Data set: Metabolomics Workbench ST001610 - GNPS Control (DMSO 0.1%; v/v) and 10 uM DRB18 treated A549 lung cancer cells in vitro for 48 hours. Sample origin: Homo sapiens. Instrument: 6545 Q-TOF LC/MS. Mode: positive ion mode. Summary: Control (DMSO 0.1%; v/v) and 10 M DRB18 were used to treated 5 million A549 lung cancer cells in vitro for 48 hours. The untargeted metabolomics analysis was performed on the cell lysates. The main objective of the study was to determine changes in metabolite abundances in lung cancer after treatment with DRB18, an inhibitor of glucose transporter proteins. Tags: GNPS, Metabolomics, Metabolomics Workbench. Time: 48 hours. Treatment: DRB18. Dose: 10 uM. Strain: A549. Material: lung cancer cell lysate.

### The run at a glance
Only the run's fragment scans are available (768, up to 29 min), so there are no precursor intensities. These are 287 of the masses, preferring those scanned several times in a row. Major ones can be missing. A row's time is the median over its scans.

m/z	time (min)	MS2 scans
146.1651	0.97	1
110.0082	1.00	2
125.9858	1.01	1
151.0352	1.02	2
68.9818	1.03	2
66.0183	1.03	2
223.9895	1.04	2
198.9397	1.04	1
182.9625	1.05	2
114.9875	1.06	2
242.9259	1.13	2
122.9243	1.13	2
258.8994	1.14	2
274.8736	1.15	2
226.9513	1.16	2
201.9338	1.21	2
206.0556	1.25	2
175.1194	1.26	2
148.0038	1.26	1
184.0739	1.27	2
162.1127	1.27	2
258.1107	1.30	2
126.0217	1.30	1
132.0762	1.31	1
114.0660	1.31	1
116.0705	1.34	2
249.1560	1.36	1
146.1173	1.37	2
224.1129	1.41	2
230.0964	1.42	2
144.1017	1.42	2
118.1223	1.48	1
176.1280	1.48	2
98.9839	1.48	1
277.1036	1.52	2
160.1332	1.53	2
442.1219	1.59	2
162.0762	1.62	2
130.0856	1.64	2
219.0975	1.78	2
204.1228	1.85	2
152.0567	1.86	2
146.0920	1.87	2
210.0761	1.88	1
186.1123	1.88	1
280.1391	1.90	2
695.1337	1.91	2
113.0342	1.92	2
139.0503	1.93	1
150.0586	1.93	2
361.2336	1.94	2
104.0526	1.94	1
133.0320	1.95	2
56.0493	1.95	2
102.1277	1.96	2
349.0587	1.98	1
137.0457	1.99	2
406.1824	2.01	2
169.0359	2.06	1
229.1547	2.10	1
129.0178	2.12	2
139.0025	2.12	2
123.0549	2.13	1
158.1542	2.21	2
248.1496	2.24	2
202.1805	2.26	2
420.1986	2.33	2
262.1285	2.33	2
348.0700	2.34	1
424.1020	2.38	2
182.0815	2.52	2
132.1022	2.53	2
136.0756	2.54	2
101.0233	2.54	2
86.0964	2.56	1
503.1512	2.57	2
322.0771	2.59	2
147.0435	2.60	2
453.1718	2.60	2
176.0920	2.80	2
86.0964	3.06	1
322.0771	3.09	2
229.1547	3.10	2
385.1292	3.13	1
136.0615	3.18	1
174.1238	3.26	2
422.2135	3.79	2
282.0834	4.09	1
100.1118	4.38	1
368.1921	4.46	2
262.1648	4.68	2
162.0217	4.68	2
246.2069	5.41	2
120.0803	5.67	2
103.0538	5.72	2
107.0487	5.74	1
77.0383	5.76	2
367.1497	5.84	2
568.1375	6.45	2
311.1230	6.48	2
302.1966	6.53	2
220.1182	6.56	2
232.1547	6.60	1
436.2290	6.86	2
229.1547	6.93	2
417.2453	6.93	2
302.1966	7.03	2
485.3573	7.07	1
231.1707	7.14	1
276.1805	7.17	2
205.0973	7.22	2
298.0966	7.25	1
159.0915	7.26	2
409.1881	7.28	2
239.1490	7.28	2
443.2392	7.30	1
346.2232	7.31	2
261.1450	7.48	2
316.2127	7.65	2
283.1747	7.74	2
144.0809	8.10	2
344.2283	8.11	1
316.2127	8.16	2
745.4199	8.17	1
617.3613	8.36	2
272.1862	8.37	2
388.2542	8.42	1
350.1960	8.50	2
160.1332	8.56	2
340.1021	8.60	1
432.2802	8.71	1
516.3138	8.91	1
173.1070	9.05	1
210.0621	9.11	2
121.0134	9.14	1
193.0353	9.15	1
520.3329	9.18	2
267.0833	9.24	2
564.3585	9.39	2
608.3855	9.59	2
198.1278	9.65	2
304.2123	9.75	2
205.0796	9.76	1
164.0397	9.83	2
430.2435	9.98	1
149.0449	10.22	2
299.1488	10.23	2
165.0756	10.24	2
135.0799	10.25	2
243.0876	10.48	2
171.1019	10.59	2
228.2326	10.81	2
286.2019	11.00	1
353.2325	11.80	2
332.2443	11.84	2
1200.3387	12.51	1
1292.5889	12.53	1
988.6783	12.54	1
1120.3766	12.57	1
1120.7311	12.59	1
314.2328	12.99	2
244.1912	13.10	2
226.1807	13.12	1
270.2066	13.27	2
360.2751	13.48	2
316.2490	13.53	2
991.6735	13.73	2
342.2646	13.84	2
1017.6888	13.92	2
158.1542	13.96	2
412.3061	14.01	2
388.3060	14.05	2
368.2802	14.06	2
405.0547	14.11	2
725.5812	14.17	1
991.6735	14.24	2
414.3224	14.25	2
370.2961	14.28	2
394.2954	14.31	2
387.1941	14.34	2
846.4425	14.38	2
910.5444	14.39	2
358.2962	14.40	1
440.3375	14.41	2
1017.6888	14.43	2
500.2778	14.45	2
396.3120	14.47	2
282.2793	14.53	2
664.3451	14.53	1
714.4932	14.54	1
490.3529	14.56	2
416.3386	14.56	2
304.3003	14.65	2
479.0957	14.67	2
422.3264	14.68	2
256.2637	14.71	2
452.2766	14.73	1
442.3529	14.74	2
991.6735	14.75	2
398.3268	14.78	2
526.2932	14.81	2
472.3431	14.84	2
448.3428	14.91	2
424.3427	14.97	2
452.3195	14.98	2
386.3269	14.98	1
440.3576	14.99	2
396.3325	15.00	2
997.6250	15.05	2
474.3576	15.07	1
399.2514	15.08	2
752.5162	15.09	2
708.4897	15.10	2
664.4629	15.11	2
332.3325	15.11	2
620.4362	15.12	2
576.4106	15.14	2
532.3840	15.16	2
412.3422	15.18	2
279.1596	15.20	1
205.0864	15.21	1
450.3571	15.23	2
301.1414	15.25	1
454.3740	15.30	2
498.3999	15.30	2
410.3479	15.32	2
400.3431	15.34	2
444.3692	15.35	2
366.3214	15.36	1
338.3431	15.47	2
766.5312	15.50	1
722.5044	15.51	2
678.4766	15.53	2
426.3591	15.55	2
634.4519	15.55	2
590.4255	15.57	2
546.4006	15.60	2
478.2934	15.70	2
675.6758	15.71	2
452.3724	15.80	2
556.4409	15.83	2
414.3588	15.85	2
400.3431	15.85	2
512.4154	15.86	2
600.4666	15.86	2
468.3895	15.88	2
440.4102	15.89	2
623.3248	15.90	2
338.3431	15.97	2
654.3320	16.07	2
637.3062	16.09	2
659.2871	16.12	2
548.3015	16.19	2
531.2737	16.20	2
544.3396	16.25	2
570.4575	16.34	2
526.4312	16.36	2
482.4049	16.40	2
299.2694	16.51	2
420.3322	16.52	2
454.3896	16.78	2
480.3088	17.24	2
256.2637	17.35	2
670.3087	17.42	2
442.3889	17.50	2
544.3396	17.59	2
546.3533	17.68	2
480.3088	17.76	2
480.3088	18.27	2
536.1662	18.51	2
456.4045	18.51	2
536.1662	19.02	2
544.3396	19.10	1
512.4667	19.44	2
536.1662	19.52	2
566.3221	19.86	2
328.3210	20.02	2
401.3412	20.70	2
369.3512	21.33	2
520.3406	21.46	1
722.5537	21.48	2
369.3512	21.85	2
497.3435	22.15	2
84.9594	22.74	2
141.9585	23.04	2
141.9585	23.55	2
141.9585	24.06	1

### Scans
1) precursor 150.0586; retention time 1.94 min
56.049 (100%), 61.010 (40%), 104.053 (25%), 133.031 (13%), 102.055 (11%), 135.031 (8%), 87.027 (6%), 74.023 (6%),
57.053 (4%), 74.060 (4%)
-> Level 2: Methionine | C5H11NO2S | [M+H]+ | CSCCC(N)C(=O)O. Class: Carboxylic acids and derivatives.
Peaks: 133.031 C5H9O2S+ | 104.053 C4H10NS+ | 102.055 C4H8NO2+ | 87.027 C4H7S+ | 74.060 C3H8NO+ | 74.023 C2H4NO2+ | 61.010 C2H5S+ | 56.049 C3H6N+

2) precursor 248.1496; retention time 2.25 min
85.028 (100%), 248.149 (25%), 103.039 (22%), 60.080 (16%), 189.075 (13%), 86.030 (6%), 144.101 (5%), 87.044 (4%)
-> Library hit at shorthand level: CAR 4:0;O | C11H21NO5 | [M+H]+. (acylcarnitine).
Peaks: 248.149 precursor | 189.075 C8H13O5+ | 144.101 C7H14NO2+ | 103.039 C4H7O3+ | 85.028 C4H5O2+ | 60.080 C3H10N+

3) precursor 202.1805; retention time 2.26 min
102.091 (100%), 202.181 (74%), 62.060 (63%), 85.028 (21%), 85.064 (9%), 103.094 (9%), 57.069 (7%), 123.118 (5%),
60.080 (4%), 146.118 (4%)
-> Tentative: 4-Hydroxy-1-(2-hydroxyethyl)-2,2,6,6-tetramethylpiperidine (C11H23NO2, [M+H]+), C1(O)CC(C)(C)N(CCO)C(C)(C)C1, or a close isomer.
Peaks: 202.181 precursor | 102.091 C5H12NO+ | 85.064 C5H9O+ | 62.060 C2H8NO+ | 57.069 C4H9+

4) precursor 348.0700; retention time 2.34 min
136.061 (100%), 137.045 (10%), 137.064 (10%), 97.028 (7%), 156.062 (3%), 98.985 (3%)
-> [M+H]+ of C10H14N5O7P, probably adenosine 5'-monophosphate, Nc1ncnc2c1ncn2C1OC(COP(=O)(O)O)C(O)C1O. Confidence 0.79. Class: Purine nucleotides.
Chance of each structure for C10H14N5O7P [M+H]+: adenosine 5'-monophosphate, Nc1ncnc2c1ncn2C1OC(COP(=O)(O)O)C(O)C1O: 79% | 3'-AMP, Nc1ncnc2c1ncn2C1OC(CO)C(OP(=O)(O)O)C1O: 3% | not listed: 18%
Peaks: 137.045 C5H5N4O+ | 136.061 C5H6N5+ protonated adenine | 97.028 C5H5O2+

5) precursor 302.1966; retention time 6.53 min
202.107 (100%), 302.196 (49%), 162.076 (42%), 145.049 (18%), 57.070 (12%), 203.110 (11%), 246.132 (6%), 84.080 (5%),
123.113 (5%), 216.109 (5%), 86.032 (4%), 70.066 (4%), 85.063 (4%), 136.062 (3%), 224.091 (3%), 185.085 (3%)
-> [M+H]+ of C15H27NO5, probably CC1(C)CC(O)CC(C)(C)N1CCOC(=O)CCC(=O)O. Confidence 0.71.
Chance of each structure for C15H27NO5 [M+H]+: CC1(C)CC(O)CC(C)(C)N1CCOC(=O)CCC(=O)O: 71% | not listed: 29%
Peaks: 302.196 precursor | 246.132 C11H20NO5+ | 202.107 C9H16NO4+ | 162.076 C6H12NO4+ | 145.049 C6H9O4+ (*CCOC(=O)CCC(=O)O) | 84.080 C5H10N+ tetrahydropyridinium (piperidine type) | 57.070 C4H9+

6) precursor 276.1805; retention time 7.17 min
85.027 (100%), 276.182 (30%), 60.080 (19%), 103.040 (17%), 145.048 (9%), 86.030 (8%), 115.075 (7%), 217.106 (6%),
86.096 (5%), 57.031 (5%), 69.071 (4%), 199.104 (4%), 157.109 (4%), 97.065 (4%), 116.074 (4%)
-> [M+H]+ of CAR 6:0;O, C13H25NO5 (rule-based lipid annotation).
Peaks: 276.182 precursor | 217.106 C10H17O5+ | 115.075 C6H11O2+ | 97.065 C6H9O+ | 86.096 C5H12N+ | 85.027 C4H5O2+ | 69.071 C5H9+ | 60.080 C3H10N+

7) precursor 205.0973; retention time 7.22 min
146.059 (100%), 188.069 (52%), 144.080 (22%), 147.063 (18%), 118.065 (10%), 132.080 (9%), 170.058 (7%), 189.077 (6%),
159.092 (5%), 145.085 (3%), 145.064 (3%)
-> Putatively Tryptophan (C11H12N2O2, [M+H]+): NC(Cc1c[nH]c2ccccc12)C(=O)O. Belongs to Organoheterocyclic compounds / Indoles and derivatives.
Peaks: 188.069 C11H10NO2+ | 146.059 C9H8NO+ | 144.080 C10H10N+ | 132.080 C9H10N+ (*Cc1c[nH]c2ccccc12) | 118.065 C8H8N+ (*c1c[nH]c2ccccc12)

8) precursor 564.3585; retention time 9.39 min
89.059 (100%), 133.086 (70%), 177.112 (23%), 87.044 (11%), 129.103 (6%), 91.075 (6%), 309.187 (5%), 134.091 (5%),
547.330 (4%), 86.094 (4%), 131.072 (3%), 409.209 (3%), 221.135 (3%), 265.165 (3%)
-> C24H50O13, [M+NH4]+: dodecaethylene glycol or an isomer (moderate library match). OCCOCCOCCOCCOCCOCCOCCOCCOCCOCCOCCOCCO. Compound class: Organooxygen compounds.
Peaks: 547.330 C24H51O13+ | 265.165 C12H25O6+ | 177.112 C8H17O4+ | 133.086 C6H13O3+ | 91.075 C4H11O2+ | 89.059 C4H9O2+ | 87.044 C4H7O2+

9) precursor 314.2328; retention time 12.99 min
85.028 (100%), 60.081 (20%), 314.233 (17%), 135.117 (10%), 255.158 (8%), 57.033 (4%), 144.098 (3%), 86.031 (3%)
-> Level 3: CAR 10:1 | C17H31NO4 | [M+H]+.
Peaks: 314.233 precursor | 255.158 C14H23O4+ | 135.117 C10H15+ | 85.028 C4H5O2+ | 60.081 C3H10N+

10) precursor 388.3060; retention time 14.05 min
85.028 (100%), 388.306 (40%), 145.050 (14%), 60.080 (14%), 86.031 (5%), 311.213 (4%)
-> Level 3: CAR 14:0;O | C21H41NO5 | [M+H]+.
Peaks: 388.306 precursor | 85.028 C4H5O2+ | 60.080 C3H10N+

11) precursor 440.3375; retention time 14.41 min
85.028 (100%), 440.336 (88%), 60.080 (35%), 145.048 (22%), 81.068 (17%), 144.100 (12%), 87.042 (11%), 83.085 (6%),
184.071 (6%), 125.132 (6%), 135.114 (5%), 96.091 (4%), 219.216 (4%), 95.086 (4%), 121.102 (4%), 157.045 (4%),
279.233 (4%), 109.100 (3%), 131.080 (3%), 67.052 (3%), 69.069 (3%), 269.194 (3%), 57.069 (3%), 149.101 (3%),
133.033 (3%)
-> Fragments are those of a acylcarnitine. Mass fits CAR 18:2;O, C25H45NO5, as [M+H]+.
Peaks: 440.336 precursor | 145.048 C6H9O4+ | 125.132 C9H17+ | 85.028 C4H5O2+ | 83.085 C6H11+ | 60.080 C3H10N+

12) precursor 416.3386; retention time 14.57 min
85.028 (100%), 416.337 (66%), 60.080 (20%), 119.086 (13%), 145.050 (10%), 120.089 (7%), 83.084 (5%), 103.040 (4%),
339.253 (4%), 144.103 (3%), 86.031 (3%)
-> [M+H]+ of CAR 16:0;O, C23H45NO5 (rule-based lipid annotation).
Peaks: 416.337 precursor | 119.086 C9H11+ | 85.028 C4H5O2+ | 83.084 C6H11+ | 60.080 C3H10N+

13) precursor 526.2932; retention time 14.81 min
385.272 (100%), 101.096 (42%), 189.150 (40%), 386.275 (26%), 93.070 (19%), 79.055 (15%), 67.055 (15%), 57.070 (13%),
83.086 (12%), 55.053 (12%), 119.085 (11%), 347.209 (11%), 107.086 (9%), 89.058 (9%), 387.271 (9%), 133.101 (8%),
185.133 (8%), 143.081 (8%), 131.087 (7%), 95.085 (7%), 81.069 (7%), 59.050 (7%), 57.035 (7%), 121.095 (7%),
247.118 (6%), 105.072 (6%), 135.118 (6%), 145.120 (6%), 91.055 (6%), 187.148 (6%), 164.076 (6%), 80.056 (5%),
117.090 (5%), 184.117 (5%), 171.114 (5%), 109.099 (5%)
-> Level 3: LPE 22:6 | C27H44NO7P | [M+H]+. Double-bond position and branching are not determined.
Peaks: 385.272 C25H37O3+ | 347.209 C20H29NO4+• | 189.150 C13H19N+• | 187.148 C14H19+ | 185.133 C14H17+ | 133.101 C10H13+ | 119.085 C9H11+ | 117.090 C6H13O2+ | 107.086 C8H11+ | 101.096 C6H13O+ | 95.085 C7H11+ | 93.070 C7H9+ | 83.086 C6H11+ | 81.069 C6H9+ | 79.055 C6H7+ | 67.055 C5H7+ | 59.050 C3H7O+ | 57.070 C4H9+ | 55.053 C4H7+

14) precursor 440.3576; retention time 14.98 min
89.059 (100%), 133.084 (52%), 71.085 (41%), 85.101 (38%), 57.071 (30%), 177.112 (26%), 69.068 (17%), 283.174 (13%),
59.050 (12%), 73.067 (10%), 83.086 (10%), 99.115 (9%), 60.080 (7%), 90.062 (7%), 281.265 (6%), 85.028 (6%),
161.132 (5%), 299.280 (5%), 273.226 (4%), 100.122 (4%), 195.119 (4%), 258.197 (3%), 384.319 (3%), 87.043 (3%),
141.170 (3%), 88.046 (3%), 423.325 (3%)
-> [M+NH4]+ of C22H46O7; a weak lead is CCCCCCCCCCOCCOCCOCCOCCOCCOCCO or something close to it. Confidence 0.61. Class: Organooxygen compounds.
Peaks: 283.174 C12H27O7+ | 177.112 C8H17O4+ | 161.132 C12H17+ | 89.059 C4H9O2+ | 85.101 C6H13+ | 85.028 C4H5O2+ | 71.085 C5H11+ | 59.050 C3H7O+

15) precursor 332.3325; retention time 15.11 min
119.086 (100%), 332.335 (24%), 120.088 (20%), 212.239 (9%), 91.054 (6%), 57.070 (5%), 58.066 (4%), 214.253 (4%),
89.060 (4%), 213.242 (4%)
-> Likely dodecyl-[(4-ethylphenyl)methyl]-dimethylazanium, CCCCCCCCCCCC[N+](C)(C)Cc1ccc(CC)cc1 or a close isomer (C23H42N, [M]+). Confidence 0.72. Class: Benzene and substituted derivatives.
Peaks: 119.086 C9H11+ | 91.054 C7H7+ | 58.066 C3H8N+ | 57.070 C4H9+

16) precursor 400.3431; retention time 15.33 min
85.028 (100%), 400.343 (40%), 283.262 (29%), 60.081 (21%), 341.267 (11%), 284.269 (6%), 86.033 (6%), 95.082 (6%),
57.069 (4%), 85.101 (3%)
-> CAR 16:0, C23H45NO4, [M+H]+; acylcarnitine by its class-specific fragments. Branching and the place of the chain on the backbone are not determined.
Peaks: 400.343 precursor | 341.267 C20H37O4+ | 283.262 C18H35O2+ | 85.028 C4H5O2+ | 60.081 C3H10N+

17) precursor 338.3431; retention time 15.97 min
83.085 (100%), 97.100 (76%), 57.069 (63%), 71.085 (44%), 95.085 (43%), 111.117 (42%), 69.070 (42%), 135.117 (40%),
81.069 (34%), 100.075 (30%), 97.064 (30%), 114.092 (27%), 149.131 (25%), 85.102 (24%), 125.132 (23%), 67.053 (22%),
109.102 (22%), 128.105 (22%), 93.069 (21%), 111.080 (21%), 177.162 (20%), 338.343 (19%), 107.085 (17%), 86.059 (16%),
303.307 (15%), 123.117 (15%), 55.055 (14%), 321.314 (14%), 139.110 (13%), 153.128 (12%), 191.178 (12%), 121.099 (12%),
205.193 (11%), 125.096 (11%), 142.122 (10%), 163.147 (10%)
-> [M+H]+ of FA 22:1 amide, C22H43NO; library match, given at the level the spectrum supports. The chain is known only by its carbons and double bonds. Class: fatty acid amide.
Peaks: 338.343 precursor | 321.314 C22H41O+ | 163.147 C12H19+ | 142.122 C8H16NO+ | 135.117 C10H15+ | 125.132 C9H17+ | 125.096 C8H13O+ | 123.117 C9H15+ | 114.092 C6H12NO+ | 111.117 C8H15+ | 111.080 C7H11O+ | 109.102 C8H13+ | 107.085 C8H11+ | 100.075 C5H10NO+ | 97.100 C7H13+ | 97.064 C6H9O+ | 95.085 C7H11+ | 93.069 C7H9+ | 85.102 C6H13+ | 83.085 C6H11+ | 81.069 C6H9+ | 71.085 C5H11+ | 69.070 C5H9+ | 67.053 C5H7+ | 57.069 C4H9+ | 55.055 C4H7+

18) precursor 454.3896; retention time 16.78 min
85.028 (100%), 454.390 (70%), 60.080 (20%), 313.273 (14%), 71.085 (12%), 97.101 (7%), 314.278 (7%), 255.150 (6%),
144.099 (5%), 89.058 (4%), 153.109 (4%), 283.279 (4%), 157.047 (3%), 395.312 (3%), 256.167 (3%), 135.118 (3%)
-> Lipid: CAR 20:1 (C27H51NO4, [M+H]+).
Peaks: 454.390 precursor | 313.273 C19H37O3+ | 97.101 C7H13+ | 85.028 C4H5O2+ | 71.085 C5H11+ | 60.080 C3H10N+

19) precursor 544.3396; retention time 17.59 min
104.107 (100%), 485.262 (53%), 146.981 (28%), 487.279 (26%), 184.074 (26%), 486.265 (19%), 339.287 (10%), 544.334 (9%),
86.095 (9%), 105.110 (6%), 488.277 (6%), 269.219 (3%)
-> Tentative: LPC 18:1 (C26H52NO7P, [M+Na]+). Double-bond position and branching are not determined. Class: lysophosphatidylcholine.
Peaks: 544.334 precursor | 485.262 C23H43NaO7P+ | 146.981 C2H5NaO4P+ | 104.107 C5H14NO+ | 86.095 C5H12N+

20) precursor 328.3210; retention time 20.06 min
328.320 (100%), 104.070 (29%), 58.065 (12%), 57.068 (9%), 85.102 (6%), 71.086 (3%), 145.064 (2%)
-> Likely carboxymethyl-hexadecyl-dimethylazanium, CCCCCCCCCCCCCCCC[N+](C)(C)CC(=O)[O-] or a close isomer (C20H41NO2, [M+H]+). Confidence 0.81. Class: Carboxylic acids and derivatives.
Peaks: 328.320 precursor | 104.070 C4H10NO2+ | 85.102 C6H13+ | 71.086 C5H11+ | 58.065 C3H8N+

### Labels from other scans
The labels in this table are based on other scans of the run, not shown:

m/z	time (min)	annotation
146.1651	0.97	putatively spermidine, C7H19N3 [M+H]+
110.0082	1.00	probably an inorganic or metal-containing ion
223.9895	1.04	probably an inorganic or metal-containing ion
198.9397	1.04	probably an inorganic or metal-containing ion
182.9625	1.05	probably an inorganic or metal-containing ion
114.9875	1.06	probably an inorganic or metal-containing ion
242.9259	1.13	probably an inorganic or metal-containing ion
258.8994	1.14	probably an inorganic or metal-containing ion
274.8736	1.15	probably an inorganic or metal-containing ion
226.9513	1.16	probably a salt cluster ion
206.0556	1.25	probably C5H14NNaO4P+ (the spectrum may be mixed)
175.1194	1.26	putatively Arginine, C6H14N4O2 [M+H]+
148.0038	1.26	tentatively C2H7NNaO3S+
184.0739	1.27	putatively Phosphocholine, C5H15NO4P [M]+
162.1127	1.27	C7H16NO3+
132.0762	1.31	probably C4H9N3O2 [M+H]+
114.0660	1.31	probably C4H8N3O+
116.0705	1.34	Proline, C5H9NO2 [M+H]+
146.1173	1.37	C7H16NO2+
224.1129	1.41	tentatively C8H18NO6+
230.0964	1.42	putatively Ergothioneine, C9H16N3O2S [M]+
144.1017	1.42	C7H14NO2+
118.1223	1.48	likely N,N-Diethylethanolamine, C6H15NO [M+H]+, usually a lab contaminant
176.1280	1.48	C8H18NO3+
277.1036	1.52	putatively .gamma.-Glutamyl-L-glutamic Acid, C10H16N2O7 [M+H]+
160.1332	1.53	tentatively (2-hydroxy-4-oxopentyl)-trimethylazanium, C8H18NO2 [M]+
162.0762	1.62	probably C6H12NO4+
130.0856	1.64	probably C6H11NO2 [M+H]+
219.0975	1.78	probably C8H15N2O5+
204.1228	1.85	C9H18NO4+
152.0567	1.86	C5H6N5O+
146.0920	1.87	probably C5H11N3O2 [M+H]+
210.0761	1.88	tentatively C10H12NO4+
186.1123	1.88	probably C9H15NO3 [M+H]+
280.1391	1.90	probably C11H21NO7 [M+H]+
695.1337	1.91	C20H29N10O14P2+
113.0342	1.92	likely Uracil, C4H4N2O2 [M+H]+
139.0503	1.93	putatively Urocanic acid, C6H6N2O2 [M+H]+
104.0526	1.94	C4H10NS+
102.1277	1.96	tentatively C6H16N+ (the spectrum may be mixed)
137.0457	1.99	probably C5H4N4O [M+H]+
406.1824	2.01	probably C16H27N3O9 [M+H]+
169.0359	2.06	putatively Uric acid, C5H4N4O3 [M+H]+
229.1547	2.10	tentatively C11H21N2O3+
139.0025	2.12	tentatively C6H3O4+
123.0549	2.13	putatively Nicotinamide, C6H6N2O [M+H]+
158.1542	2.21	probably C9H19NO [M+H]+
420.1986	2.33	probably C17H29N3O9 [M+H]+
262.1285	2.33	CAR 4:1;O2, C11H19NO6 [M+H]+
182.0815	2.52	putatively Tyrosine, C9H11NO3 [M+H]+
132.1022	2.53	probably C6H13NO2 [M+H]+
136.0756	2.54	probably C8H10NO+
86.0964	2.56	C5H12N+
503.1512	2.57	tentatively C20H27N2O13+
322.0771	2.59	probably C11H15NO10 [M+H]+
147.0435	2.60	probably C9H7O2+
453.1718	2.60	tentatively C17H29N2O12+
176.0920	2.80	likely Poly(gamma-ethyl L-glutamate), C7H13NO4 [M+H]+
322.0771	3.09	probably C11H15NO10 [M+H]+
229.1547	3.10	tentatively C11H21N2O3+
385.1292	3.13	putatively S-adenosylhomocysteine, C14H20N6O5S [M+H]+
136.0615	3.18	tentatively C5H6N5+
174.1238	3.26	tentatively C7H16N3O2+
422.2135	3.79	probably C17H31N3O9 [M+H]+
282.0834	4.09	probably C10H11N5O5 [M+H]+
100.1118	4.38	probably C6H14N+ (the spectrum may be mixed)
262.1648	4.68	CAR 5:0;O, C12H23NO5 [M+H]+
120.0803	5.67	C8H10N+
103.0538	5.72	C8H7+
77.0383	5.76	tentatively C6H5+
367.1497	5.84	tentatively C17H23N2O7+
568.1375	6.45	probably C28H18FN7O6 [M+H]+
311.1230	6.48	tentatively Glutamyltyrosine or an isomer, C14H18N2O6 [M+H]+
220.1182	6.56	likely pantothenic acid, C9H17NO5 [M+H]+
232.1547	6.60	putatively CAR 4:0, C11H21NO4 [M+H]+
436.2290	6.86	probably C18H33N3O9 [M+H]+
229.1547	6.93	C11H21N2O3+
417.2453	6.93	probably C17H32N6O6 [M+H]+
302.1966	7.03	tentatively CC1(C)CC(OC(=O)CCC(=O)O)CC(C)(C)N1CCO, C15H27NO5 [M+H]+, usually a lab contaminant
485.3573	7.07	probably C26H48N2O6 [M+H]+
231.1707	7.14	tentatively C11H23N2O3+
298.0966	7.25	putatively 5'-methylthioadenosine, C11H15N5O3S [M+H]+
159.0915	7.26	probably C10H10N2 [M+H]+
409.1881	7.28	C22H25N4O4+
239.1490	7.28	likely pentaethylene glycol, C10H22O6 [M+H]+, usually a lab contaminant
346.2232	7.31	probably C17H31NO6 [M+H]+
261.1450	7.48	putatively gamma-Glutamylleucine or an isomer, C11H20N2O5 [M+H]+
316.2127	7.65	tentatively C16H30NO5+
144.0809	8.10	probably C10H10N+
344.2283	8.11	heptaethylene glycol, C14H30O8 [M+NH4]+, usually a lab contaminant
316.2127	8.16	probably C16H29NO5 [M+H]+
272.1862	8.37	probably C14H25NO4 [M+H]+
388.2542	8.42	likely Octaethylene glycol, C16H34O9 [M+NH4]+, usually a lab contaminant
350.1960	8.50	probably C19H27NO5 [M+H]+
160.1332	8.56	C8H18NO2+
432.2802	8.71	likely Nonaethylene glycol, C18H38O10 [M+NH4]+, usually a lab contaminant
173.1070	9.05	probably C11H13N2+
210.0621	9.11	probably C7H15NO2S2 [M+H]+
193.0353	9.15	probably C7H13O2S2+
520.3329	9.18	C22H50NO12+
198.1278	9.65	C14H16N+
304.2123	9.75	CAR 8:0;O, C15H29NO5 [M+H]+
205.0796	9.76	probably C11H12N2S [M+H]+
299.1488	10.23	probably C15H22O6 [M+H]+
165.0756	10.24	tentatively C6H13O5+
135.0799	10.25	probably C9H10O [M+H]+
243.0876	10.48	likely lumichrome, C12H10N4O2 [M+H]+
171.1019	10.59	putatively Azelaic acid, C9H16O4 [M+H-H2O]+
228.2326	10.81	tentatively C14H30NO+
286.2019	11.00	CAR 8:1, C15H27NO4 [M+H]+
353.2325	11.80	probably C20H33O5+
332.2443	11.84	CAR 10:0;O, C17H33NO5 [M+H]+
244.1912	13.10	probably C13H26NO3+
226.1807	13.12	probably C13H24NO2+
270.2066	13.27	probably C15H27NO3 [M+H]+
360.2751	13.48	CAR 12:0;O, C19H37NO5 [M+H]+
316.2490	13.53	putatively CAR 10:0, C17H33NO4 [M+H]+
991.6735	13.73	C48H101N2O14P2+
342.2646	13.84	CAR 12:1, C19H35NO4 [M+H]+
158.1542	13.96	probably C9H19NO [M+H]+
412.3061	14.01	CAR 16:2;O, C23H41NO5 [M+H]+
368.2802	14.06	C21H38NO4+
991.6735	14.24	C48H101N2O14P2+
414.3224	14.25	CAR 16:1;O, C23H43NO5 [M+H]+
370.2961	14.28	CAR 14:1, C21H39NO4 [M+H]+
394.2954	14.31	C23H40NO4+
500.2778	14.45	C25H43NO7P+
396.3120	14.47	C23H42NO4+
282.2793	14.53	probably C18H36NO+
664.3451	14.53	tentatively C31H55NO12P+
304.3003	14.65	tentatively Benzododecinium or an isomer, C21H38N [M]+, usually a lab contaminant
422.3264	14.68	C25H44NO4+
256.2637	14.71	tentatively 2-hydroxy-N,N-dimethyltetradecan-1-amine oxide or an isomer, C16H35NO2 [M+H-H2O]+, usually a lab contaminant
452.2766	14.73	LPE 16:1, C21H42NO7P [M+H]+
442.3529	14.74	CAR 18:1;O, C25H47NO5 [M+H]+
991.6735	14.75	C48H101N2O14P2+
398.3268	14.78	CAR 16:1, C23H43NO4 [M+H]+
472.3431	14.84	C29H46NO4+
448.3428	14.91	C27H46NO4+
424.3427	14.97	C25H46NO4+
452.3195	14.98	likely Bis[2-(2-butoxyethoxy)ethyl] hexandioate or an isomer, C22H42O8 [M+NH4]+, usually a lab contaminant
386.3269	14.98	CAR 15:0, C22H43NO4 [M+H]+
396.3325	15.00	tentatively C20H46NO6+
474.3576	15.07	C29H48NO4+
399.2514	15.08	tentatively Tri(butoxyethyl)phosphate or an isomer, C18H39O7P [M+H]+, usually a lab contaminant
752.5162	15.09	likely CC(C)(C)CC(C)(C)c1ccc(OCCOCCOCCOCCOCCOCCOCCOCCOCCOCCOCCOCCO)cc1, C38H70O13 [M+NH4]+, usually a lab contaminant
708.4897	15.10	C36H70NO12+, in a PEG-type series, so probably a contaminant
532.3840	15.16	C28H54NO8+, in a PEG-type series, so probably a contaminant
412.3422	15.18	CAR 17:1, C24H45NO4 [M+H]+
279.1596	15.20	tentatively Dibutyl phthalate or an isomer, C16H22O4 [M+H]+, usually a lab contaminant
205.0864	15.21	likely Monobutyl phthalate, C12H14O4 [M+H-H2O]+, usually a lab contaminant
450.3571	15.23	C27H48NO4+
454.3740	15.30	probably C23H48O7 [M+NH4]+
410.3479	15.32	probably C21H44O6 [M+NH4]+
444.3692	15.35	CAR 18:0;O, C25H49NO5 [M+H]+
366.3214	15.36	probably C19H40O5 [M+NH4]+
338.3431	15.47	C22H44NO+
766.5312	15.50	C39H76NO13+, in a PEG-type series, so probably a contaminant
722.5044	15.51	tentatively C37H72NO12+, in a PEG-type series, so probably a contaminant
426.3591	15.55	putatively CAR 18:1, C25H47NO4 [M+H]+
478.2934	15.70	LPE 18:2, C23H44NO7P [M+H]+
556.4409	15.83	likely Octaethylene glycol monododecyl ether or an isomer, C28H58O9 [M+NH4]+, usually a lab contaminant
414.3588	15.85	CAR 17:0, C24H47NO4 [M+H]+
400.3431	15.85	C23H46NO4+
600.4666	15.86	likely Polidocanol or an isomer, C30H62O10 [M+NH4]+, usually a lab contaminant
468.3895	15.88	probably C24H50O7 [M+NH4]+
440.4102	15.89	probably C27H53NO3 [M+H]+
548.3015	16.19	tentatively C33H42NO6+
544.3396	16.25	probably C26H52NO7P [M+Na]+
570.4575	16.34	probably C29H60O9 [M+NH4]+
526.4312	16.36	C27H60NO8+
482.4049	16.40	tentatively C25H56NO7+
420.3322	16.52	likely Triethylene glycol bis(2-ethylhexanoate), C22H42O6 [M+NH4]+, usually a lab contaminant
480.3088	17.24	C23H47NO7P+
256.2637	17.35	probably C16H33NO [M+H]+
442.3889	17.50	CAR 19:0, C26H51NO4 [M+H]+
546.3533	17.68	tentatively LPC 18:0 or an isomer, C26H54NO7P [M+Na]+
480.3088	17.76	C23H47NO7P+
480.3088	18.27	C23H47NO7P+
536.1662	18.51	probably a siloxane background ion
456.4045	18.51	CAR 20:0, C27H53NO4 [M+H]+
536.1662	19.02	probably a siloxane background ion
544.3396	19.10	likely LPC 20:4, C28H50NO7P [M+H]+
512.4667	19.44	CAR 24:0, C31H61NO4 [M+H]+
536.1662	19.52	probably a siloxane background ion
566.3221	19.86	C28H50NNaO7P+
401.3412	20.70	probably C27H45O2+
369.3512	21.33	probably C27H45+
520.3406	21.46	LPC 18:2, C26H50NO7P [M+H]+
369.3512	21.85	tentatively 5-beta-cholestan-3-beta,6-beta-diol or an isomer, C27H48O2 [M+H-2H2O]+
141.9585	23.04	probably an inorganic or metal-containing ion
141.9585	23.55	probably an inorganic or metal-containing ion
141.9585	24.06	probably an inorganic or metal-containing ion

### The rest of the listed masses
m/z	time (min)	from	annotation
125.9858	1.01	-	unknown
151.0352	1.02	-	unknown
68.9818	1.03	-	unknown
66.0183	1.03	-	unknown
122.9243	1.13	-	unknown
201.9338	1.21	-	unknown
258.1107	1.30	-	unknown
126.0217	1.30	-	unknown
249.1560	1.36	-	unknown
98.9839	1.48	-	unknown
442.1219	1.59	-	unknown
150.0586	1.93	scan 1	putatively Methionine, C5H11NO2S [M+H]+
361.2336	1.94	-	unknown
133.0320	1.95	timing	probably [M+H-NH3]+ of the molecule that gives 150.0586 (putatively Methionine)
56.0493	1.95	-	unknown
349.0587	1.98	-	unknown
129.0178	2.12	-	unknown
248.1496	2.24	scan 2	putatively CAR 4:0;O, C11H21NO5 [M+H]+
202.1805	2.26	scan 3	tentatively 4-Hydroxy-1-(2-hydroxyethyl)-2,2,6,6-tetramethylpiperidine or an isomer, C11H23NO2 [M+H]+, usually a lab contaminant
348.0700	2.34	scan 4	likely adenosine 5'-monophosphate, C10H14N5O7P [M+H]+
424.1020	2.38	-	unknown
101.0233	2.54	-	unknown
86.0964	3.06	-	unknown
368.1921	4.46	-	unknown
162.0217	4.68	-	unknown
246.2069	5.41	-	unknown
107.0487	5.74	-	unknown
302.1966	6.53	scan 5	likely CC1(C)CC(O)CC(C)(C)N1CCOC(=O)CCC(=O)O, C15H27NO5 [M+H]+, usually a lab contaminant
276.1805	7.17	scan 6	CAR 6:0;O, C13H25NO5 [M+H]+
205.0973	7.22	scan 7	putatively Tryptophan, C11H12N2O2 [M+H]+
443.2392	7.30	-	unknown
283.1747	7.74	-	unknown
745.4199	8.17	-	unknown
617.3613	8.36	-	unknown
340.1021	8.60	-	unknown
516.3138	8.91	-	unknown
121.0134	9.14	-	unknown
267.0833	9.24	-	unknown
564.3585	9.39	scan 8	tentatively dodecaethylene glycol or an isomer, C24H50O13 [M+NH4]+, usually a lab contaminant
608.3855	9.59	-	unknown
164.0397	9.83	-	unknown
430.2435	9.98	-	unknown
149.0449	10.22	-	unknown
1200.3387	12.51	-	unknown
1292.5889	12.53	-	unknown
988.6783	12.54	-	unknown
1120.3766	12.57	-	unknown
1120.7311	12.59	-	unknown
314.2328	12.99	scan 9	CAR 10:1, C17H31NO4 [M+H]+
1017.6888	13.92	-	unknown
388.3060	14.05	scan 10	CAR 14:0;O, C21H41NO5 [M+H]+
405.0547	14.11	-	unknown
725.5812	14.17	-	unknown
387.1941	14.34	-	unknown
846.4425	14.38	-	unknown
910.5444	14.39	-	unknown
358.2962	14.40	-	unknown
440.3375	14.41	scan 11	CAR 18:2;O, C25H45NO5 [M+H]+
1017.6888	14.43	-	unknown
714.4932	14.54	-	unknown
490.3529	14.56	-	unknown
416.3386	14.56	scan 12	CAR 16:0;O, C23H45NO5 [M+H]+
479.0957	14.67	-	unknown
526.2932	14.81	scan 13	LPE 22:6, C27H44NO7P [M+H]+
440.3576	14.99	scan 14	tentatively CCCCCCCCCCOCCOCCOCCOCCOCCOCCO or an isomer, C22H46O7 [M+NH4]+, usually a lab contaminant
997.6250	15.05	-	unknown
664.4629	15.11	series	likely a PEG-type polymer or detergent, one of a series 44.026 Da apart in neutral mass
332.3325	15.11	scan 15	likely dodecyl-[(4-ethylphenyl)methyl]-dimethylazanium or an isomer, C23H42N [M]+, usually a lab contaminant
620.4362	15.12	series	likely a PEG-type polymer or detergent, one of a series 44.026 Da apart in neutral mass
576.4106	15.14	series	likely a PEG-type polymer or detergent, one of a series 44.026 Da apart in neutral mass
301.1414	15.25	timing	probably [M+Na]+ of the molecule that gives 279.1596 (tentatively Dibutyl phthalate or an isomer), usually a lab contaminant
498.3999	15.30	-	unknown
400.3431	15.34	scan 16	CAR 16:0, C23H45NO4 [M+H]+
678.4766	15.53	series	likely a PEG-type polymer or detergent, one of a series 44.026 Da apart in neutral mass
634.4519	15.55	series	likely a PEG-type polymer or detergent, one of a series 44.026 Da apart in neutral mass
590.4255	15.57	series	likely a PEG-type polymer or detergent, one of a series 44.026 Da apart in neutral mass
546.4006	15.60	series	likely a PEG-type polymer or detergent, one of a series 44.026 Da apart in neutral mass
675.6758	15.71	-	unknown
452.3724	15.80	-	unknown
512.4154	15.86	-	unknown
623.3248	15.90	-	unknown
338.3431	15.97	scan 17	putatively FA 22:1 amide, C22H43NO [M+H]+, usually a lab contaminant
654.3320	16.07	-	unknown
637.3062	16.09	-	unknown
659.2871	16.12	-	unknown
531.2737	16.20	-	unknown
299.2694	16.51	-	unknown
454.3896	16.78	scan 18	CAR 20:1, C27H51NO4 [M+H]+
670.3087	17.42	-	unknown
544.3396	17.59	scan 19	tentatively LPC 18:1 or an isomer, C26H52NO7P [M+Na]+
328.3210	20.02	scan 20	likely carboxymethyl-hexadecyl-dimethylazanium or an isomer, C20H41NO2 [M+H]+, usually a lab contaminant
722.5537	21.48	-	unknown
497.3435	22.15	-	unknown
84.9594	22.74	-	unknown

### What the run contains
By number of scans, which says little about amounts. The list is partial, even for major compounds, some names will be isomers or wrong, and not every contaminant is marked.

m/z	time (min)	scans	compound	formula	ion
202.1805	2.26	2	tentatively 4-Hydroxy-1-(2-hydroxyethyl)-2,2,6,6-tetramethylpiperidine or an isomer, usually a lab contaminant	C11H23NO2	[M+H]+
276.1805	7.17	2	CAR 6:0;O	C13H25NO5	[M+H]+
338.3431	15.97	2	putatively FA 22:1 amide, usually a lab contaminant	C22H43NO	[M+H]+
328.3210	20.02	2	likely carboxymethyl-hexadecyl-dimethylazanium or an isomer, usually a lab contaminant	C20H41NO2	[M+H]+
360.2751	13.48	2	CAR 12:0;O	C19H37NO5	[M+H]+
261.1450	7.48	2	putatively gamma-Glutamylleucine or an isomer	C11H20N2O5	[M+H]+
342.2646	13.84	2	CAR 12:1	C19H35NO4	[M+H]+
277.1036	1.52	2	putatively .gamma.-Glutamyl-L-glutamic Acid	C10H16N2O7	[M+H]+
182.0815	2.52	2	putatively Tyrosine	C9H11NO3	[M+H]+
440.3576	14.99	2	tentatively CCCCCCCCCCOCCOCCOCCOCCOCCOCCO or an isomer, usually a lab contaminant	C22H46O7	[M+NH4]+
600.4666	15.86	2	likely Polidocanol or an isomer, usually a lab contaminant	C30H62O10	[M+NH4]+
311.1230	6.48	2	tentatively Glutamyltyrosine or an isomer	C14H18N2O6	[M+H]+
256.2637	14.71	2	tentatively 2-hydroxy-N,N-dimethyltetradecan-1-amine oxide or an isomer, usually a lab contaminant	C16H35NO2	[M+H-H2O]+
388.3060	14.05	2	CAR 14:0;O	C21H41NO5	[M+H]+
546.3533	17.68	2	tentatively LPC 18:0 or an isomer	C26H54NO7P	[M+Na]+
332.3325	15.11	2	likely dodecyl-[(4-ethylphenyl)methyl]-dimethylazanium or an isomer, usually a lab contaminant	C23H42N	[M]+
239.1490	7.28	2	likely pentaethylene glycol, usually a lab contaminant	C10H22O6	[M+H]+
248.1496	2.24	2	putatively CAR 4:0;O	C11H21NO5	[M+H]+
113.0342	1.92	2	likely Uracil	C4H4N2O2	[M+H]+
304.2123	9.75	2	CAR 8:0;O	C15H29NO5	[M+H]+
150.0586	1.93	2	putatively Methionine	C5H11NO2S	[M+H]+
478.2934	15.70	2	LPE 18:2	C23H44NO7P	[M+H]+
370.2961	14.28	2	CAR 14:1	C21H39NO4	[M+H]+
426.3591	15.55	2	putatively CAR 18:1	C25H47NO4	[M+H]+
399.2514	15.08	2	tentatively Tri(butoxyethyl)phosphate or an isomer, usually a lab contaminant	C18H39O7P	[M+H]+
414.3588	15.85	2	CAR 17:0	C24H47NO4	[M+H]+
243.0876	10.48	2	likely lumichrome	C12H10N4O2	[M+H]+
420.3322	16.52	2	likely Triethylene glycol bis(2-ethylhexanoate), usually a lab contaminant	C22H42O6	[M+NH4]+
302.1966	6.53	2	likely CC1(C)CC(O)CC(C)(C)N1CCOC(=O)CCC(=O)O, usually a lab contaminant	C15H27NO5	[M+H]+
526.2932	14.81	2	LPE 22:6	C27H44NO7P	[M+H]+
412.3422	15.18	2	CAR 17:1	C24H45NO4	[M+H]+
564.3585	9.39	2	tentatively dodecaethylene glycol or an isomer, usually a lab contaminant	C24H50O13	[M+NH4]+
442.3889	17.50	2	CAR 19:0	C26H51NO4	[M+H]+
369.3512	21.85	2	tentatively 5-beta-cholestan-3-beta,6-beta-diol or an isomer	C27H48O2	[M+H-2H2O]+
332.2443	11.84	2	CAR 10:0;O	C17H33NO5	[M+H]+
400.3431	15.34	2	CAR 16:0	C23H45NO4	[M+H]+
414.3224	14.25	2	CAR 16:1;O	C23H43NO5	[M+H]+
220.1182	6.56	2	likely pantothenic acid	C9H17NO5	[M+H]+
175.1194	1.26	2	putatively Arginine	C6H14N4O2	[M+H]+
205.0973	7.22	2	putatively Tryptophan	C11H12N2O2	[M+H]+
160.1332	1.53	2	tentatively (2-hydroxy-4-oxopentyl)-trimethylazanium	C8H18NO2	[M]+
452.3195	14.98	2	likely Bis[2-(2-butoxyethoxy)ethyl] hexandioate or an isomer, usually a lab contaminant	C22H42O8	[M+NH4]+
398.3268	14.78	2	CAR 16:1	C23H43NO4	[M+H]+
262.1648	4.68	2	CAR 5:0;O	C12H23NO5	[M+H]+
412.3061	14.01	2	CAR 16:2;O	C23H41NO5	[M+H]+
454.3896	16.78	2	CAR 20:1	C27H51NO4	[M+H]+
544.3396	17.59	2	tentatively LPC 18:1 or an isomer	C26H52NO7P	[M+Na]+
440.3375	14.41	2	CAR 18:2;O	C25H45NO5	[M+H]+
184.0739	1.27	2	putatively Phosphocholine	C5H15NO4P	[M]+
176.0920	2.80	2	likely Poly(gamma-ethyl L-glutamate)	C7H13NO4	[M+H]+
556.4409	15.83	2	likely Octaethylene glycol monododecyl ether or an isomer, usually a lab contaminant	C28H58O9	[M+NH4]+
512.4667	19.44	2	CAR 24:0	C31H61NO4	[M+H]+
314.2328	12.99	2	CAR 10:1	C17H31NO4	[M+H]+
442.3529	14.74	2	CAR 18:1;O	C25H47NO5	[M+H]+
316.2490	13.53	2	putatively CAR 10:0	C17H33NO4	[M+H]+
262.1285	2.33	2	CAR 4:1;O2	C11H19NO6	[M+H]+
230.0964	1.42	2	putatively Ergothioneine	C9H16N3O2S	[M]+
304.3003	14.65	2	tentatively Benzododecinium or an isomer, usually a lab contaminant	C21H38N	[M]+
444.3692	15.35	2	CAR 18:0;O	C25H49NO5	[M+H]+
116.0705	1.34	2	Proline	C5H9NO2	[M+H]+
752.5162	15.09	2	likely CC(C)(C)CC(C)(C)c1ccc(OCCOCCOCCOCCOCCOCCOCCOCCOCCOCCOCCOCCO)cc1, usually a lab contaminant	C38H70O13	[M+NH4]+
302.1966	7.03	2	tentatively CC1(C)CC(OC(=O)CCC(=O)O)CC(C)(C)N1CCO, usually a lab contaminant	C15H27NO5	[M+H]+
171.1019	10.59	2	putatively Azelaic acid	C9H16O4	[M+H-H2O]+
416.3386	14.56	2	CAR 16:0;O	C23H45NO5	[M+H]+
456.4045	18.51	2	CAR 20:0	C27H53NO4	[M+H]+
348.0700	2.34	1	likely adenosine 5'-monophosphate	C10H14N5O7P	[M+H]+
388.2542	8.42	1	likely Octaethylene glycol, usually a lab contaminant	C16H34O9	[M+NH4]+
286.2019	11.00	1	CAR 8:1	C15H27NO4	[M+H]+
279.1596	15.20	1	tentatively Dibutyl phthalate or an isomer, usually a lab contaminant	C16H22O4	[M+H]+
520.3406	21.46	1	LPC 18:2	C26H50NO7P	[M+H]+